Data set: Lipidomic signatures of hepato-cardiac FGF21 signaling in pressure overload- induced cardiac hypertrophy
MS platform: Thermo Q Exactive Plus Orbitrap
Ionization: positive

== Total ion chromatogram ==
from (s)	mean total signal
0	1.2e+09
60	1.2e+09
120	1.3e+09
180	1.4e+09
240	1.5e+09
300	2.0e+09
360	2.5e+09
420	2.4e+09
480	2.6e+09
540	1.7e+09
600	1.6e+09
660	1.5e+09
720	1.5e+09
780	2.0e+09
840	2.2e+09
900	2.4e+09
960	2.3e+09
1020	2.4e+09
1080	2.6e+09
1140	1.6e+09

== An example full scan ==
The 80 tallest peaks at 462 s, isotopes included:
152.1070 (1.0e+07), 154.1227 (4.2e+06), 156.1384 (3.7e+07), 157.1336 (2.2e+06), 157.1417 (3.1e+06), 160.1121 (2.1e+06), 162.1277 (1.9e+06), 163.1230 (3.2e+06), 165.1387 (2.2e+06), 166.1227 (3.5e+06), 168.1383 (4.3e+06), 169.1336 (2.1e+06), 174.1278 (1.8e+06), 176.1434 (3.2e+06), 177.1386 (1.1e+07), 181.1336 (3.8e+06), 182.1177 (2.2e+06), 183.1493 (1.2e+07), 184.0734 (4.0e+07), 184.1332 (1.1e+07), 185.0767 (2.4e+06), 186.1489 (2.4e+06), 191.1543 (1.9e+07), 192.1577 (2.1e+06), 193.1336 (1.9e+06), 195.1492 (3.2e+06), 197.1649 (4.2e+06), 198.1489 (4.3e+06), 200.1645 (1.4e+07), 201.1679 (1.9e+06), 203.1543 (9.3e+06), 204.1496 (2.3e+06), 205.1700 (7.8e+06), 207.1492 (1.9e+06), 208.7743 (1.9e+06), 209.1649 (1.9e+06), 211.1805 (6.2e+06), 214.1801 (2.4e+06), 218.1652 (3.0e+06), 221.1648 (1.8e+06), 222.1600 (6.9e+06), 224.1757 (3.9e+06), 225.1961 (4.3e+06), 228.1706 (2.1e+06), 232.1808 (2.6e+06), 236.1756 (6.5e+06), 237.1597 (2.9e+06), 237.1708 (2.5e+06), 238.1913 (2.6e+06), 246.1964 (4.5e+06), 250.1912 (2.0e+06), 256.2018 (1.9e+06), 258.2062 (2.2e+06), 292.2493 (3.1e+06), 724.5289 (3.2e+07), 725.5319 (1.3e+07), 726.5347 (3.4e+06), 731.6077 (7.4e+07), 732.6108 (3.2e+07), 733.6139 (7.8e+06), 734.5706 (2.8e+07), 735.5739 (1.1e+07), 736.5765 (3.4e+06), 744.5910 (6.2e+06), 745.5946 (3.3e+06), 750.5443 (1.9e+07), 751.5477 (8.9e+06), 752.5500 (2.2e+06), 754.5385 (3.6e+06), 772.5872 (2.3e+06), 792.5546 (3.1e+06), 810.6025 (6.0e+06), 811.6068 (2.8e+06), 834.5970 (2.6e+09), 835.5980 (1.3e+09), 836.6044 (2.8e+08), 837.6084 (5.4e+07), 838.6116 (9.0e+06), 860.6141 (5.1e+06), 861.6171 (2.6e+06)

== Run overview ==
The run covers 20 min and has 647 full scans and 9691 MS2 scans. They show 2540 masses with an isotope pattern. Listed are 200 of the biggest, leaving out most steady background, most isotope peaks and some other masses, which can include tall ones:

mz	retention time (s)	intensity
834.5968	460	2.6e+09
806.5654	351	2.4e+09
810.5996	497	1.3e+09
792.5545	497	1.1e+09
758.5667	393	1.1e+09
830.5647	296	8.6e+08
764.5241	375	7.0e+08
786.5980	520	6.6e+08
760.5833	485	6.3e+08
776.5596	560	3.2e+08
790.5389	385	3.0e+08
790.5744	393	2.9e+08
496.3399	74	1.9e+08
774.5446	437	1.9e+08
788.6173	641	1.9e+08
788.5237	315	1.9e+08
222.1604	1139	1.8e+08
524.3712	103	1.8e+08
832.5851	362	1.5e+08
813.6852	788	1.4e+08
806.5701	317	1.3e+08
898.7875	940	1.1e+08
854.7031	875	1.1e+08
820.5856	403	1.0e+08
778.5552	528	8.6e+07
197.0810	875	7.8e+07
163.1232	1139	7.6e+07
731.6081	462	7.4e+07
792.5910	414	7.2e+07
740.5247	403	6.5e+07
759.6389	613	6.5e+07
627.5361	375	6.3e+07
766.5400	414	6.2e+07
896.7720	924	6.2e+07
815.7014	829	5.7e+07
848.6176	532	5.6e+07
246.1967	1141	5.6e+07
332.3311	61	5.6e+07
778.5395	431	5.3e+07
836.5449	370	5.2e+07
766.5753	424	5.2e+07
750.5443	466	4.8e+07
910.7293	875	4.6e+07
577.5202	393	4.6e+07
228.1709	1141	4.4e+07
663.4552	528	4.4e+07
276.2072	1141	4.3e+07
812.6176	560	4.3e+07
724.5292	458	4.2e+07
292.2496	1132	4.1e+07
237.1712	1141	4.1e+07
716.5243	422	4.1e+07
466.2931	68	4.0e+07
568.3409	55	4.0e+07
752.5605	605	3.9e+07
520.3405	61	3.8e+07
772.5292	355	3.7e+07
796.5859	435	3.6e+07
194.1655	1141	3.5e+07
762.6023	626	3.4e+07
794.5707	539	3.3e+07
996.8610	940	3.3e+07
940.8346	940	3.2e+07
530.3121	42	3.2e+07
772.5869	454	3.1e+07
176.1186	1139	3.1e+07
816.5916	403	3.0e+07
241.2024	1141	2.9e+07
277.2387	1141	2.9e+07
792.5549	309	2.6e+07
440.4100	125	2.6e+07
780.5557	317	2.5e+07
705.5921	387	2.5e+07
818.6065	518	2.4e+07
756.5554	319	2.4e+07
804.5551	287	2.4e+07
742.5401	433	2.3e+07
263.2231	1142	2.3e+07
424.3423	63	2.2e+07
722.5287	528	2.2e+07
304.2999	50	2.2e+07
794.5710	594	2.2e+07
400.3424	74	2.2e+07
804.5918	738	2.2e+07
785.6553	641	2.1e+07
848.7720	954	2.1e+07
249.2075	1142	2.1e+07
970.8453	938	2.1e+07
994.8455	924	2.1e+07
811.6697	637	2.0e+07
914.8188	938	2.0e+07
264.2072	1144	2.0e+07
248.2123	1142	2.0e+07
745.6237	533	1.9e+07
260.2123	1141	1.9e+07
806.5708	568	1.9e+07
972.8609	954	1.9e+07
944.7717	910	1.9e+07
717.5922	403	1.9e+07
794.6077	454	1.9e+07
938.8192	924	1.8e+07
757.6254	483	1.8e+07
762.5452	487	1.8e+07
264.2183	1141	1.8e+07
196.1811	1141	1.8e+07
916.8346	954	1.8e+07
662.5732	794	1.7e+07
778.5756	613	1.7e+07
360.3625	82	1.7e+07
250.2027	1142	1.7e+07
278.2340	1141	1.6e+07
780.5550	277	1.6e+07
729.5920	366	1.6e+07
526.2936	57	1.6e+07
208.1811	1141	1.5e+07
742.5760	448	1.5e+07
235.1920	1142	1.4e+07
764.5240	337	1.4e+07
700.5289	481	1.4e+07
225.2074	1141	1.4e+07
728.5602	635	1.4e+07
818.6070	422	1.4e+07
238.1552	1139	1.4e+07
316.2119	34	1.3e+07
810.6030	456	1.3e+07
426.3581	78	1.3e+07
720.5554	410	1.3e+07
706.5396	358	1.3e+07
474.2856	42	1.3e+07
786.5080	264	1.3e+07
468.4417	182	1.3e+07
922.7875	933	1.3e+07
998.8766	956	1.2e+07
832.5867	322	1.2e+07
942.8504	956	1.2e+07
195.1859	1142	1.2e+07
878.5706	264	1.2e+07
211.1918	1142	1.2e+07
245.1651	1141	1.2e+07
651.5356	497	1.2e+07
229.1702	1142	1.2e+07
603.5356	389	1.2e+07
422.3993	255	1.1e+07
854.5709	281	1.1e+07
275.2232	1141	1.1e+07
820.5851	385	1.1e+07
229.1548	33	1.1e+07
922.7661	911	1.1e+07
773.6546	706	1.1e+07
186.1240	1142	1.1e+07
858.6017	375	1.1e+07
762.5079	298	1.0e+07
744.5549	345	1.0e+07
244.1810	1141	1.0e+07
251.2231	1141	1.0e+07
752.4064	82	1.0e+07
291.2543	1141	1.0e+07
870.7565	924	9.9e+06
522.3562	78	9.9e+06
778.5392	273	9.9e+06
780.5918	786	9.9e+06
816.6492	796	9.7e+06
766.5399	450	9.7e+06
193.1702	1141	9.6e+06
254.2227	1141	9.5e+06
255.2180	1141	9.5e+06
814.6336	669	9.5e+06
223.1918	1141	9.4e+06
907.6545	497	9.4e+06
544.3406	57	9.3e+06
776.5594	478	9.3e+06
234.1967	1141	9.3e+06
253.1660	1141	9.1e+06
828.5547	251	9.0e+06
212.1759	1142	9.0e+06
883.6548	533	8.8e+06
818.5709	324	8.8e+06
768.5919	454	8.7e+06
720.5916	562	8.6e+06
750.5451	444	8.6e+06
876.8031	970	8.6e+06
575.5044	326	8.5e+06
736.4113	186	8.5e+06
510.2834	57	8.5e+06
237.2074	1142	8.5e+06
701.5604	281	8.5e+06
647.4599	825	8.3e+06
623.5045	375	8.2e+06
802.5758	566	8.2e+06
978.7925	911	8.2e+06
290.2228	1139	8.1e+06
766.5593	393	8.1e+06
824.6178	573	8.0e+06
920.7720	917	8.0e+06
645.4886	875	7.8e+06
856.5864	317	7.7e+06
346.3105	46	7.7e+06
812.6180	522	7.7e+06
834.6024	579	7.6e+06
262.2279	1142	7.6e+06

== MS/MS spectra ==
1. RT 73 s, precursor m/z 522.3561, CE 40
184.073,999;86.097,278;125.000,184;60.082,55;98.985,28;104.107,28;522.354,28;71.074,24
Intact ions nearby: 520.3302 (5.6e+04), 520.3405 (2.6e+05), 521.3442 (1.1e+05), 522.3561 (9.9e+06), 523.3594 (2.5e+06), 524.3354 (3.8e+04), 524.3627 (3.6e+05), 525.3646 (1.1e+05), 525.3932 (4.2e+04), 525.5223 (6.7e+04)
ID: Lipid: LPC 18:1 (C26H52NO7P, [M+H]+). Double-bond position and branching are not determined.
Peak assignments: 522.354 = precursor | 184.073 = C5H15NO4P+ | 125.000 = C2H6O4P+ | 86.097 = C5H12N+ | 60.082 = C3H10N+

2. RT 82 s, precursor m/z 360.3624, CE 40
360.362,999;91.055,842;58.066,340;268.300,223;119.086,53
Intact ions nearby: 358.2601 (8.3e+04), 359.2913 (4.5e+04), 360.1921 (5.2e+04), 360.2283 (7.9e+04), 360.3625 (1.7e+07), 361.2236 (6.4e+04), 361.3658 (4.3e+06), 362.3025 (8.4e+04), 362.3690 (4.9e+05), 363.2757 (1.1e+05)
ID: Cetalkonium, CCCCCCCCCCCCCCCC[N+](C)(C)Cc1ccccc1 or a close isomer (C25H46N, [M]+). Confidence 0.97.
Peak assignments: 360.362 = precursor | 119.086 = C9H11+ | 91.055 = C7H7+ | 58.066 = C3H8N+

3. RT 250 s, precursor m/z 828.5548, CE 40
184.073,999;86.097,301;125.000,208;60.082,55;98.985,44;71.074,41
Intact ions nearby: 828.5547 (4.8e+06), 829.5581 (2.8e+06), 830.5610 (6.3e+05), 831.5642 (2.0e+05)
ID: Level 3: PC 40:9 | C48H78NO8P | [M+H]+.
Peak assignments: 184.073 = C5H15NO4P+ | 125.000 = C2H6O4P+ | 98.985 = H4O4P+ | 86.097 = C5H12N+ | 60.082 = C3H10N+

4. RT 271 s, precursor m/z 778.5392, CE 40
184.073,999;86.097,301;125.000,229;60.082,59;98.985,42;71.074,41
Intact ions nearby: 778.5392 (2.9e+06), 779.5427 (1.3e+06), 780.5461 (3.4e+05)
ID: Level 3: PC 36:6 | C44H76NO8P | [M+H]+.
Peak assignments: 184.073 = C5H15NO4P+ | 125.000 = C2H6O4P+ | 98.985 = H4O4P+ | 86.097 = C5H12N+ | 60.082 = C3H10N+

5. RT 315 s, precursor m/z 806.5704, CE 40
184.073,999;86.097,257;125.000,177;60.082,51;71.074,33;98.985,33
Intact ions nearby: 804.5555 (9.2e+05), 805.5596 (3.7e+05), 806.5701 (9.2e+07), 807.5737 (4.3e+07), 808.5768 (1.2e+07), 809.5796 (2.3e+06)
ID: Level 3: PC 38:6 | C46H80NO8P | [M+H]+. Only the total of carbons and double bonds is known.
Peak assignments: 184.073 = C5H15NO4P+ | 125.000 = C2H6O4P+ | 86.097 = C5H12N+ | 60.082 = C3H10N+

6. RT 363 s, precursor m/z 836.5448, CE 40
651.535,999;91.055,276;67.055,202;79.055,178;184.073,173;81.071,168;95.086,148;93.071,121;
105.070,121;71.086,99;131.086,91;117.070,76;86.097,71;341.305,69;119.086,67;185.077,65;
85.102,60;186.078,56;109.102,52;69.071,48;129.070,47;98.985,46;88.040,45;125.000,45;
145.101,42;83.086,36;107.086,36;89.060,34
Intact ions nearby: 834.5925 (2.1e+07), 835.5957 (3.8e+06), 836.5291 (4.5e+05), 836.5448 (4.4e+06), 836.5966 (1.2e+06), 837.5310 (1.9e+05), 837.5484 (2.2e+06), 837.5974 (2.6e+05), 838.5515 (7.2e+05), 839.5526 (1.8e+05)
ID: [M+H]+ of PS 40:6, C46H78NO10P (rule-based lipid annotation). Sum composition; the individual chains are not resolved.
Peak assignments: 145.101 = C11H13+ | 131.086 = C10H11+ | 129.070 = C10H9+ | 119.086 = C9H11+ | 117.070 = C9H9+ | 109.102 = C8H13+ | 105.070 = C8H9+ | 98.985 = H4O4P+ | 95.086 = C7H11+ | 93.071 = C7H9+ | 91.055 = C7H7+ | 88.040 = C3H6NO2+ | 85.102 = C6H13+ | 81.071 = C6H9+ | 79.055 = C6H7+ | 71.086 = C5H11+ | 69.071 = C5H9+ | 67.055 = C5H7+

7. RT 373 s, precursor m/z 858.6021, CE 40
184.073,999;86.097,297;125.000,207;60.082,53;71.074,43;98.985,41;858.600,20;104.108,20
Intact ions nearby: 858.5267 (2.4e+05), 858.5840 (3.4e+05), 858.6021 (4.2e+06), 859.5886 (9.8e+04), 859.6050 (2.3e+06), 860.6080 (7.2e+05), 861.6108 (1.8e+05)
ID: Level 3: PC 42:8 | C50H84NO8P | [M+H]+. Only the total of carbons and double bonds is known.
Peak assignments: 858.600 = precursor | 184.073 = C5H15NO4P+ | 125.000 = C2H6O4P+ | 98.985 = H4O4P+ | 86.097 = C5H12N+ | 60.082 = C3H10N+

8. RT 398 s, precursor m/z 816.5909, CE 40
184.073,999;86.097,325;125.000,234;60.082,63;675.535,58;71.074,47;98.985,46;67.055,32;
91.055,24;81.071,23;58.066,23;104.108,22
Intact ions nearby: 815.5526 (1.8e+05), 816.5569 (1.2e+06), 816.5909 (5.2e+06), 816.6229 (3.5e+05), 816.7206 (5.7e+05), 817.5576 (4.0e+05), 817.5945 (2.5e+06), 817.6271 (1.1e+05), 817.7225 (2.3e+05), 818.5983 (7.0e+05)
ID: [M+H]+ of PC O-40:8, C48H82NO7P (rule-based lipid annotation). Sum composition; the individual chains are not resolved.
Peak assignments: 675.535 = C38H76O7P+ | 184.073 = C5H15NO4P+ | 125.000 = C2H6O4P+ | 98.985 = H4O4P+ | 86.097 = C5H12N+ | 60.082 = C3H10N+

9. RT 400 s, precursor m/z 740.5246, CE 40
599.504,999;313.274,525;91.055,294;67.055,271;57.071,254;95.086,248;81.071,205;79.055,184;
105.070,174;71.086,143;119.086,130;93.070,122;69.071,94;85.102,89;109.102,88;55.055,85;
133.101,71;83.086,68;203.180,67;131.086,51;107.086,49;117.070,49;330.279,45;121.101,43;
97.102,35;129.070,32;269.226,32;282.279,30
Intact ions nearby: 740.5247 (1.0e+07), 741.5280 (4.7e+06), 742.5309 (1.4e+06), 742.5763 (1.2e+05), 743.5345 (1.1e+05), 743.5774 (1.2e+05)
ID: [M+H]+ of PE 36:4, C41H74NO8P (rule-based lipid annotation).
Peak assignments: 133.101 = C10H13+ | 131.086 = C10H11+ | 121.101 = C9H13+ | 119.086 = C9H11+ | 117.070 = C9H9+ | 109.102 = C8H13+ | 107.086 = C8H11+ | 105.070 = C8H9+ | 95.086 = C7H11+ | 93.070 = C7H9+ | 91.055 = C7H7+ | 85.102 = C6H13+ | 83.086 = C6H11+ | 81.071 = C6H9+ | 79.055 = C6H7+ | 71.086 = C5H11+ | 69.071 = C5H9+ | 67.055 = C5H7+ | 57.071 = C4H9+ | 55.055 = C4H7+

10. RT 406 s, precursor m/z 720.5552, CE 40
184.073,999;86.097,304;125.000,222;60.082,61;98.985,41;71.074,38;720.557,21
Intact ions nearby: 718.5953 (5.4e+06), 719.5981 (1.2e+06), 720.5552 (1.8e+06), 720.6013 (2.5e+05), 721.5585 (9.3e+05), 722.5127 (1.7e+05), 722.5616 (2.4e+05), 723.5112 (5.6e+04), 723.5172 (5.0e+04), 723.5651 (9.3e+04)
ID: Lipid: PC 31:0 (C39H78NO8P, [M+H]+).
Peak assignments: 720.557 = precursor | 184.073 = C5H15NO4P+ | 125.000 = C2H6O4P+ | 98.985 = H4O4P+ | 86.097 = C5H12N+ | 60.082 = C3H10N+

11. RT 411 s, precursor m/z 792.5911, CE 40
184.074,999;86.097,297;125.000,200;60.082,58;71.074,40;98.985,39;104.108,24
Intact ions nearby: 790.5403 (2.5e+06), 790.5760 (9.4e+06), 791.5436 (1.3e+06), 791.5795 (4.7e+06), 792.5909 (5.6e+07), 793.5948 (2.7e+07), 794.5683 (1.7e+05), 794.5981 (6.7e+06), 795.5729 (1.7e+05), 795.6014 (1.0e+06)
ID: Lipid: PC O-38:6 (C46H82NO7P, [M+H]+).
Peak assignments: 184.074 = C5H15NO4P+ | 125.000 = C2H6O4P+ | 86.097 = C5H12N+ | 60.082 = C3H10N+

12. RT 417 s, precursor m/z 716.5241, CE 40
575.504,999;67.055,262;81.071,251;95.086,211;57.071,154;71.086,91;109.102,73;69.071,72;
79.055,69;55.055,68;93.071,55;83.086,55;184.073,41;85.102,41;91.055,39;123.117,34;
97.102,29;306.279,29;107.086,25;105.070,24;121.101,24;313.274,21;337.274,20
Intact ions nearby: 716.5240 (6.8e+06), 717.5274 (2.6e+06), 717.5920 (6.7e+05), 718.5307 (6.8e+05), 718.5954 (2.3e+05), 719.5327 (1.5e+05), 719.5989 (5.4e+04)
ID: PE 34:2, C39H74NO8P, [M+H]+; phosphatidylethanolamine by its class-specific fragments.
Peak assignments: 109.102 = C8H13+ | 95.086 = C7H11+ | 93.071 = C7H9+ | 85.102 = C6H13+ | 83.086 = C6H11+ | 81.071 = C6H9+ | 79.055 = C6H7+ | 71.086 = C5H11+ | 69.071 = C5H9+ | 67.055 = C5H7+ | 57.071 = C4H9+ | 55.055 = C4H7+

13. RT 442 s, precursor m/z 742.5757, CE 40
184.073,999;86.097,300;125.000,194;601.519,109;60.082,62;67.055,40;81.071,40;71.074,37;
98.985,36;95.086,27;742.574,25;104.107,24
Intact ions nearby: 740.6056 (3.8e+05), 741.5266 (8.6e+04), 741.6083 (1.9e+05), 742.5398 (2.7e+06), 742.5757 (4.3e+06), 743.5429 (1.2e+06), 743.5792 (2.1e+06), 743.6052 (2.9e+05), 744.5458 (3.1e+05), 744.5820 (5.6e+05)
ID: Lipid: PC O-34:3 (C42H80NO7P, [M+H]+).
Peak assignments: 742.574 = precursor | 184.073 = C5H15NO4P+ | 125.000 = C2H6O4P+ | 86.097 = C5H12N+ | 81.071 = C6H9+ | 67.055 = C5H7+ | 60.082 = C3H10N+

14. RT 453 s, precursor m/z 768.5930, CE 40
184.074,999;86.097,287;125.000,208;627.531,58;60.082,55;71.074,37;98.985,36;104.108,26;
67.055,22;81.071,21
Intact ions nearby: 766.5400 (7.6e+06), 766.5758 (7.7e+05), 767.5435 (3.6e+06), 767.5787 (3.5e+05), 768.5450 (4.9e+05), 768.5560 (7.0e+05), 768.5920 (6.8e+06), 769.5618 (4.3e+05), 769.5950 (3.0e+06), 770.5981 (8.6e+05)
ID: [M+H]+ of PC O-36:4, C44H82NO7P (rule-based lipid annotation).
Peak assignments: 184.074 = C5H15NO4P+ | 125.000 = C2H6O4P+ | 86.097 = C5H12N+ | 60.082 = C3H10N+

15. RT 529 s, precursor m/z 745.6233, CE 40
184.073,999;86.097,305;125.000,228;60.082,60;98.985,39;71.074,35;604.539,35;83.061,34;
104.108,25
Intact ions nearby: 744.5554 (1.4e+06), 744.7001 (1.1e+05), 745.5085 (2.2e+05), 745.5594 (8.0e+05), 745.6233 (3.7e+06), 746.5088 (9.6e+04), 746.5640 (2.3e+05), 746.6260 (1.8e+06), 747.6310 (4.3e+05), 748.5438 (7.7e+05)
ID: sphingomyelin; SM 37:1;O2; C42H85N2O6P; [M+H]+. Only the total of carbons and double bonds is known.
Peak assignments: 184.073 = C5H15NO4P+ | 125.000 = C2H6O4P+ | 86.097 = C5H12N+ | 60.082 = C3H10N+

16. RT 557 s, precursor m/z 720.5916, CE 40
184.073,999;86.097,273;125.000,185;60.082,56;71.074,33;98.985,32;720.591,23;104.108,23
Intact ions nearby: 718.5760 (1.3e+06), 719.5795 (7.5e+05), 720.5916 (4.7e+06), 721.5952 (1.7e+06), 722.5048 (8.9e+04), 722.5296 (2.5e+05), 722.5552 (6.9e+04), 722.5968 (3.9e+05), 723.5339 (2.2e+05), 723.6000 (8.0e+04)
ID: [M+H]+ of PC O-32:0, C40H82NO7P (rule-based lipid annotation). Sum composition; the individual chains are not resolved.
Peak assignments: 720.591 = precursor | 184.073 = C5H15NO4P+ | 125.000 = C2H6O4P+ | 86.097 = C5H12N+ | 60.082 = C3H10N+

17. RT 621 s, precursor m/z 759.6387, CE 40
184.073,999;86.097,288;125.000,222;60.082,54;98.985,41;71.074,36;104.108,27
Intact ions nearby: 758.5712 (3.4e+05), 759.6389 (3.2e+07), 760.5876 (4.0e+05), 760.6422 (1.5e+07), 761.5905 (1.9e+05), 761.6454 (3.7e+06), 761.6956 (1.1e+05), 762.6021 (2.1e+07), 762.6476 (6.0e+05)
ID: Level 3: SM 38:1;O2 | C43H87N2O6P | [M+H]+.
Peak assignments: 184.073 = C5H15NO4P+ | 125.000 = C2H6O4P+ | 98.985 = H4O4P+ | 86.097 = C5H12N+ | 60.082 = C3H10N+

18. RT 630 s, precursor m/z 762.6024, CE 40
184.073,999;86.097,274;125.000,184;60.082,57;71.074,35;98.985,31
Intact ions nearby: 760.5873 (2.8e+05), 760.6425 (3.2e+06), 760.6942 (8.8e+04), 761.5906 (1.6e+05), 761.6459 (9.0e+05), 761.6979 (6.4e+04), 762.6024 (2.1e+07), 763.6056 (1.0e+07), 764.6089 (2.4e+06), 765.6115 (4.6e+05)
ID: phosphatidylcholine; PC 34:0; C42H84NO8P; [M+H]+. Only the total of carbons and double bonds is known.
Peak assignments: 184.073 = C5H15NO4P+ | 125.000 = C2H6O4P+ | 86.097 = C5H12N+ | 60.082 = C3H10N+

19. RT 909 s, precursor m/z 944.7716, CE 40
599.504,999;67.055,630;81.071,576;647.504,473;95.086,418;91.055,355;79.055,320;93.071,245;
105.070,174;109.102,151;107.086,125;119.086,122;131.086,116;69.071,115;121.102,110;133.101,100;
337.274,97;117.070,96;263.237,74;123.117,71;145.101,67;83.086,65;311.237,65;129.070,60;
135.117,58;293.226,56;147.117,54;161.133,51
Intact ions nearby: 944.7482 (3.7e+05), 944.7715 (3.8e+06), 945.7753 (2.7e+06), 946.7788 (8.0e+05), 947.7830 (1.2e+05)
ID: Lipid: TG 58:10 (C61H98O6, [M+NH4]+).
Peak assignments: 161.133 = C12H17+ | 147.117 = C11H15+ | 145.101 = C11H13+ | 135.117 = C10H15+ | 133.101 = C10H13+ | 131.086 = C10H11+ | 129.070 = C10H9+ | 123.117 = C9H15+ | 121.102 = C9H13+ | 119.086 = C9H11+ | 117.070 = C9H9+ | 109.102 = C8H13+ | 107.086 = C8H11+ | 105.070 = C8H9+ | 95.086 = C7H11+ | 93.071 = C7H9+ | 91.055 = C7H7+ | 83.086 = C6H11+ | 81.071 = C6H9+ | 79.055 = C6H7+ | 69.071 = C5H9+ | 67.055 = C5H7+

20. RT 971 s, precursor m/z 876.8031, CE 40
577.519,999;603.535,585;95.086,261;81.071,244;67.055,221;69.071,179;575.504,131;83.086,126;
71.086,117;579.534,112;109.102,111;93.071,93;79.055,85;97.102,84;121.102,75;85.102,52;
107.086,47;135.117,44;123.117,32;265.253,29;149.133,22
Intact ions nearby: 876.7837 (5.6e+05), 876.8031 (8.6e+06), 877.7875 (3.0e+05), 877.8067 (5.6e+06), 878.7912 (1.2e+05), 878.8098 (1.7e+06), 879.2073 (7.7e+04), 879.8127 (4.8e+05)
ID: [M+NH4]+ of TG 52:2, C55H102O6 (rule-based lipid annotation).
Peak assignments: 135.117 = C10H15+ | 121.102 = C9H13+ | 109.102 = C8H13+ | 107.086 = C8H11+ | 97.102 = C7H13+ | 95.086 = C7H11+ | 93.071 = C7H9+ | 85.102 = C6H13+ | 83.086 = C6H11+ | 81.071 = C6H9+ | 79.055 = C6H7+ | 71.086 = C5H11+ | 69.071 = C5H9+ | 67.055 = C5H7+

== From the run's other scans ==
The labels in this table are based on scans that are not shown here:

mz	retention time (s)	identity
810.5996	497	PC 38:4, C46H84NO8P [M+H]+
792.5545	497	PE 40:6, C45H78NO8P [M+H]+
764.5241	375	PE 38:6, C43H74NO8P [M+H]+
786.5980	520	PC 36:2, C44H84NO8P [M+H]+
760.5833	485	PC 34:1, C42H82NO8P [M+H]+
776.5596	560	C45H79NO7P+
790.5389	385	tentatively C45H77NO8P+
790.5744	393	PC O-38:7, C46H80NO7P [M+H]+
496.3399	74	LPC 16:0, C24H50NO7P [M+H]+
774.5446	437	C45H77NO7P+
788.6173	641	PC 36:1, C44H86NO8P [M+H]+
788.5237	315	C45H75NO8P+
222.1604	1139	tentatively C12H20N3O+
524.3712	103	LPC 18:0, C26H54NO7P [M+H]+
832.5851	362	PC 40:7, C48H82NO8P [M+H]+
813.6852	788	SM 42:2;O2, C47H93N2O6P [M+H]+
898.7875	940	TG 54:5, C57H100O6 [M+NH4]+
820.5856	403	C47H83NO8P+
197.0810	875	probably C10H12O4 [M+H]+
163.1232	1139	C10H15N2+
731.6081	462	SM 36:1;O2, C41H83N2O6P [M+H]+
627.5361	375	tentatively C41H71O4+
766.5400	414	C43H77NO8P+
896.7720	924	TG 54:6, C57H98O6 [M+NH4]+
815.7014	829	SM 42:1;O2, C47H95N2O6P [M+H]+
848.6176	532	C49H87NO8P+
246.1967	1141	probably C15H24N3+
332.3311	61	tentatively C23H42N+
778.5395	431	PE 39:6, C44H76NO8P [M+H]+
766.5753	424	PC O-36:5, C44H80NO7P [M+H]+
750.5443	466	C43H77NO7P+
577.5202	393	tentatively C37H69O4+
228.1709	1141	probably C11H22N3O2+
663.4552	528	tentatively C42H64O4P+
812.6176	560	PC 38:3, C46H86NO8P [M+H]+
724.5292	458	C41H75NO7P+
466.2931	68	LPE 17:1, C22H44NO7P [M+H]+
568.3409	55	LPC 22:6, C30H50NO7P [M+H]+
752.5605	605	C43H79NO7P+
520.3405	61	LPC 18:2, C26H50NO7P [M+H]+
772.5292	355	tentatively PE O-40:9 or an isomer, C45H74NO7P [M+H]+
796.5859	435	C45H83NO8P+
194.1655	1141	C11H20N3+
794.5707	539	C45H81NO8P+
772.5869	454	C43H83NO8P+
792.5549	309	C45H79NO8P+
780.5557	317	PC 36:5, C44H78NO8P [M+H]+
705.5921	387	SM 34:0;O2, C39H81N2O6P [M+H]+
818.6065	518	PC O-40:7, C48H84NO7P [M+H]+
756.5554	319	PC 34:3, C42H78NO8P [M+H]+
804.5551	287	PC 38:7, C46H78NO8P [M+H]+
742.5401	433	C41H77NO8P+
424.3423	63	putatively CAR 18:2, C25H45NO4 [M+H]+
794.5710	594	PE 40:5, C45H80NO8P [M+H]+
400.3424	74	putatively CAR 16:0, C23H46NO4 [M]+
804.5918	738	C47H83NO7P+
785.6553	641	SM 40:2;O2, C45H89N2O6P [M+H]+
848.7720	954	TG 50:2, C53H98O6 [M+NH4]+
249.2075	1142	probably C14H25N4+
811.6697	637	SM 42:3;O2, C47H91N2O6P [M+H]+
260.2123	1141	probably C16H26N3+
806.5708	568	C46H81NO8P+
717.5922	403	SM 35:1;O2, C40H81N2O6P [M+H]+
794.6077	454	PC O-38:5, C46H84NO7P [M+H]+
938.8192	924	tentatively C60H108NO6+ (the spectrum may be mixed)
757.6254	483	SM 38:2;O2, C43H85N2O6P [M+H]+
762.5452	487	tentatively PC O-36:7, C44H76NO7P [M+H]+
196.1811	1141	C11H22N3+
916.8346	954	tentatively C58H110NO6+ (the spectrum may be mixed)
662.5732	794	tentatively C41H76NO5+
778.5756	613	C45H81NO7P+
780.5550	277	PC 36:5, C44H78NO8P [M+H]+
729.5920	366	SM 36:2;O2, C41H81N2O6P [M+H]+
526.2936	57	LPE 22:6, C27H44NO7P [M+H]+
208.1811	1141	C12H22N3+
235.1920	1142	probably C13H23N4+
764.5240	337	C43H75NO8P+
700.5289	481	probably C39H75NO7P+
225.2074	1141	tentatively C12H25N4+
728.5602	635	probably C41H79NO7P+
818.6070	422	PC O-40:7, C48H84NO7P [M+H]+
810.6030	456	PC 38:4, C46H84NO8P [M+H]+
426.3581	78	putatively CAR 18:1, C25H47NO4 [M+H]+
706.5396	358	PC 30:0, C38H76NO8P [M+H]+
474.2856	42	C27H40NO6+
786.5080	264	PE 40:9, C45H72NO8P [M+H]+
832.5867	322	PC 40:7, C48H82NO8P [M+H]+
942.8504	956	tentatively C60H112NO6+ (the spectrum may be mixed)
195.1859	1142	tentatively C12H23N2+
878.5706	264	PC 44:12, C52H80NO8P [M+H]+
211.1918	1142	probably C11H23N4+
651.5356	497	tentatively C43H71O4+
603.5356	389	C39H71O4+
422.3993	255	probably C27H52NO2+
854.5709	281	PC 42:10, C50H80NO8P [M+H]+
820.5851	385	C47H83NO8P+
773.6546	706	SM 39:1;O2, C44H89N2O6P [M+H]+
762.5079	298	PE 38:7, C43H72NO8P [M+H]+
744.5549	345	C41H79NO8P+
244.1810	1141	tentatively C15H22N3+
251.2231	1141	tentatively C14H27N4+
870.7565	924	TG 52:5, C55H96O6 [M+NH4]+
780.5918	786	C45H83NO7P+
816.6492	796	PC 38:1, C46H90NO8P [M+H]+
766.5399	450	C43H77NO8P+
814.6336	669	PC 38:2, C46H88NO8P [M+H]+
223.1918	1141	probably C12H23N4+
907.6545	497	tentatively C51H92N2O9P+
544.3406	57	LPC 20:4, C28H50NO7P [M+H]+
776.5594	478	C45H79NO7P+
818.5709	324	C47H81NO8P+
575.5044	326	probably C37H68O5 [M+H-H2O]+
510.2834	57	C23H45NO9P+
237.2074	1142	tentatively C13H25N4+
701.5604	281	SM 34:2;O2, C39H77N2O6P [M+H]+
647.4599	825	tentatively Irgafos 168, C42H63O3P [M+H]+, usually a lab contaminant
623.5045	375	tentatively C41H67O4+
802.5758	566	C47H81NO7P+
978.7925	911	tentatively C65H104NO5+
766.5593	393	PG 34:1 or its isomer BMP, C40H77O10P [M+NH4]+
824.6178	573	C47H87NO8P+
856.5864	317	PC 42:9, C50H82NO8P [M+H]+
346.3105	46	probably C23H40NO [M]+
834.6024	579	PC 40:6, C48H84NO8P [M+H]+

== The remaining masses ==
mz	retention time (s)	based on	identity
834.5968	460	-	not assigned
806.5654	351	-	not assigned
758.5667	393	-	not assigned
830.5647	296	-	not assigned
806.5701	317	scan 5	PC 38:6, C46H80NO8P [M+H]+
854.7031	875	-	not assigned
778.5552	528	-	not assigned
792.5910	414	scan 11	PC O-38:6, C46H82NO7P [M+H]+
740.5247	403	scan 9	PE 36:4, C41H74NO8P [M+H]+
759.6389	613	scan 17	SM 38:1;O2, C43H87N2O6P [M+H]+
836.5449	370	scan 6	PS 40:6, C46H78NO10P [M+H]+
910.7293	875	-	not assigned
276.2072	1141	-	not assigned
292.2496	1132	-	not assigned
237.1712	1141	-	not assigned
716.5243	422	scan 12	PE 34:2, C39H74NO8P [M+H]+
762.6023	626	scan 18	PC 34:0, C42H84NO8P [M+H]+
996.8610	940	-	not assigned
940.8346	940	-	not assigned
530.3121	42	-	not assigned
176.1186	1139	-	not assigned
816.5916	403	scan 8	PC O-40:8, C48H82NO7P [M+H]+
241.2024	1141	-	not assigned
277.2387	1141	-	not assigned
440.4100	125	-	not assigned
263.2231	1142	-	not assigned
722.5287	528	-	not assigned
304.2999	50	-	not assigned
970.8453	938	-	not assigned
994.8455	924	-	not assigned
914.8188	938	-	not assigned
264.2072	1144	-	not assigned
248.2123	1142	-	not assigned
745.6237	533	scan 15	SM 37:1;O2, C42H85N2O6P [M+H]+
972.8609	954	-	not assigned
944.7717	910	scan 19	TG 58:10, C61H98O6 [M+NH4]+
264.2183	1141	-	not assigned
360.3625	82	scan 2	Cetalkonium or an isomer, C25H46N [M]+, usually a lab contaminant
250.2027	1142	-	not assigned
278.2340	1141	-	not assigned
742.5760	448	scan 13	PC O-34:3, C42H80NO7P [M+H]+
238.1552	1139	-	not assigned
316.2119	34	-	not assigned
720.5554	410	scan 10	PC 31:0, C39H78NO8P [M+H]+
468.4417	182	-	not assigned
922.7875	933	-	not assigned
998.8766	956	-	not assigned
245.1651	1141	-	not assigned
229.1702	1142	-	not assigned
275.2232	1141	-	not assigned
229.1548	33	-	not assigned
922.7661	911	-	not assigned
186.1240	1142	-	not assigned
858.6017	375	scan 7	PC 42:8, C50H84NO8P [M+H]+
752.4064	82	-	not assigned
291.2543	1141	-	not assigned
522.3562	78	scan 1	LPC 18:1, C26H52NO7P [M+H]+
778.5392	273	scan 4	PC 36:6, C44H76NO8P [M+H]+
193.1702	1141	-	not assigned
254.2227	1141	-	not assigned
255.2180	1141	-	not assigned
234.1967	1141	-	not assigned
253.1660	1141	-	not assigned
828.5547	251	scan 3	PC 40:9, C48H78NO8P [M+H]+
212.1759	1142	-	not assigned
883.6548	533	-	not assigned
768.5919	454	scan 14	PC O-36:4, C44H82NO7P [M+H]+
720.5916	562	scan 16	PC O-32:0, C40H82NO7P [M+H]+
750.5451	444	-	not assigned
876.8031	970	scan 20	TG 52:2, C55H102O6 [M+NH4]+
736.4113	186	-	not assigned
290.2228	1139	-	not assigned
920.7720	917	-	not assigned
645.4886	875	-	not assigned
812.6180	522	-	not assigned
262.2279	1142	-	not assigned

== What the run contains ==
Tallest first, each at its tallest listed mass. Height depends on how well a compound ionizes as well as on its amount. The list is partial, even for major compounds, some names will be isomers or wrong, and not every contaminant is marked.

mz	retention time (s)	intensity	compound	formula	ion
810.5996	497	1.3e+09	PC 38:4	C46H84NO8P	[M+H]+
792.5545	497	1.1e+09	PE 40:6	C45H78NO8P	[M+H]+
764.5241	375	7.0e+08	PE 38:6	C43H74NO8P	[M+H]+
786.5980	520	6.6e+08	PC 36:2	C44H84NO8P	[M+H]+
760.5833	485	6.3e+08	PC 34:1	C42H82NO8P	[M+H]+
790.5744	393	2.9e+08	PC O-38:7	C46H80NO7P	[M+H]+
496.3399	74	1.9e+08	LPC 16:0	C24H50NO7P	[M+H]+
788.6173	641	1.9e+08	PC 36:1	C44H86NO8P	[M+H]+
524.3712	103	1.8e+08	LPC 18:0	C26H54NO7P	[M+H]+
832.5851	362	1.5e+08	PC 40:7	C48H82NO8P	[M+H]+
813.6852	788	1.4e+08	SM 42:2;O2	C47H93N2O6P	[M+H]+
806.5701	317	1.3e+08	PC 38:6	C46H80NO8P	[M+H]+
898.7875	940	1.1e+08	TG 54:5	C57H100O6	[M+NH4]+
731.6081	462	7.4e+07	SM 36:1;O2	C41H83N2O6P	[M+H]+
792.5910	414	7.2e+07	PC O-38:6	C46H82NO7P	[M+H]+
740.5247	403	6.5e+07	PE 36:4	C41H74NO8P	[M+H]+
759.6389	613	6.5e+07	SM 38:1;O2	C43H87N2O6P	[M+H]+
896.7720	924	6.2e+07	TG 54:6	C57H98O6	[M+NH4]+
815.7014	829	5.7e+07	SM 42:1;O2	C47H95N2O6P	[M+H]+
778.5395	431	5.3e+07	PE 39:6	C44H76NO8P	[M+H]+
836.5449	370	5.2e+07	PS 40:6	C46H78NO10P	[M+H]+
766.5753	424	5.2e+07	PC O-36:5	C44H80NO7P	[M+H]+
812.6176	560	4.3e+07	PC 38:3	C46H86NO8P	[M+H]+
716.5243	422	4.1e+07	PE 34:2	C39H74NO8P	[M+H]+
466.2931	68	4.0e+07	LPE 17:1	C22H44NO7P	[M+H]+
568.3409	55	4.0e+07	LPC 22:6	C30H50NO7P	[M+H]+
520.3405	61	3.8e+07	LPC 18:2	C26H50NO7P	[M+H]+
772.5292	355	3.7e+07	tentatively PE O-40:9 or an isomer	C45H74NO7P	[M+H]+
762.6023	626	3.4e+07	PC 34:0	C42H84NO8P	[M+H]+
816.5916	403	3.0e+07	PC O-40:8	C48H82NO7P	[M+H]+
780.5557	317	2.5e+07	PC 36:5	C44H78NO8P	[M+H]+
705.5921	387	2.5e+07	SM 34:0;O2	C39H81N2O6P	[M+H]+
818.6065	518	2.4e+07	PC O-40:7	C48H84NO7P	[M+H]+
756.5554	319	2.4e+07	PC 34:3	C42H78NO8P	[M+H]+
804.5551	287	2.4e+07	PC 38:7	C46H78NO8P	[M+H]+
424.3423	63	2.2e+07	putatively CAR 18:2	C25H45NO4	[M+H]+
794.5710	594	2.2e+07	PE 40:5	C45H80NO8P	[M+H]+
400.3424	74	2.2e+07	putatively CAR 16:0	C23H46NO4	[M]+
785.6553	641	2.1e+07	SM 40:2;O2	C45H89N2O6P	[M+H]+
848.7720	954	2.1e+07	TG 50:2	C53H98O6	[M+NH4]+
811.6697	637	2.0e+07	SM 42:3;O2	C47H91N2O6P	[M+H]+
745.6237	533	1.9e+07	SM 37:1;O2	C42H85N2O6P	[M+H]+
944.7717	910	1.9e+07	TG 58:10	C61H98O6	[M+NH4]+
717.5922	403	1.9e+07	SM 35:1;O2	C40H81N2O6P	[M+H]+
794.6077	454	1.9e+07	PC O-38:5	C46H84NO7P	[M+H]+
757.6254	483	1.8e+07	SM 38:2;O2	C43H85N2O6P	[M+H]+
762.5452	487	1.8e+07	tentatively PC O-36:7	C44H76NO7P	[M+H]+
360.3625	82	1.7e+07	Cetalkonium or an isomer, usually a lab contaminant	C25H46N	[M]+
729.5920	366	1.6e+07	SM 36:2;O2	C41H81N2O6P	[M+H]+
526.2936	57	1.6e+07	LPE 22:6	C27H44NO7P	[M+H]+
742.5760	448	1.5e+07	PC O-34:3	C42H80NO7P	[M+H]+
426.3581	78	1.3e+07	putatively CAR 18:1	C25H47NO4	[M+H]+
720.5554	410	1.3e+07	PC 31:0	C39H78NO8P	[M+H]+
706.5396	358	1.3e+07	PC 30:0	C38H76NO8P	[M+H]+
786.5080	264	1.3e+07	PE 40:9	C45H72NO8P	[M+H]+
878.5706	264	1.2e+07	PC 44:12	C52H80NO8P	[M+H]+
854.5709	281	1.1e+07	PC 42:10	C50H80NO8P	[M+H]+
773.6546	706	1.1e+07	SM 39:1;O2	C44H89N2O6P	[M+H]+
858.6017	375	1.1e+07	PC 42:8	C50H84NO8P	[M+H]+
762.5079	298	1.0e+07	PE 38:7	C43H72NO8P	[M+H]+
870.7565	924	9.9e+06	TG 52:5	C55H96O6	[M+NH4]+
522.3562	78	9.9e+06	LPC 18:1	C26H52NO7P	[M+H]+
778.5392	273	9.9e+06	PC 36:6	C44H76NO8P	[M+H]+
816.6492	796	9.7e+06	PC 38:1	C46H90NO8P	[M+H]+
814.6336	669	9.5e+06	PC 38:2	C46H88NO8P	[M+H]+
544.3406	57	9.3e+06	LPC 20:4	C28H50NO7P	[M+H]+
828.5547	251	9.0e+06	PC 40:9	C48H78NO8P	[M+H]+
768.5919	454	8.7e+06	PC O-36:4	C44H82NO7P	[M+H]+
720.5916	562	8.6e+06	PC O-32:0	C40H82NO7P	[M+H]+
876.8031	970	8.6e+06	TG 52:2	C55H102O6	[M+NH4]+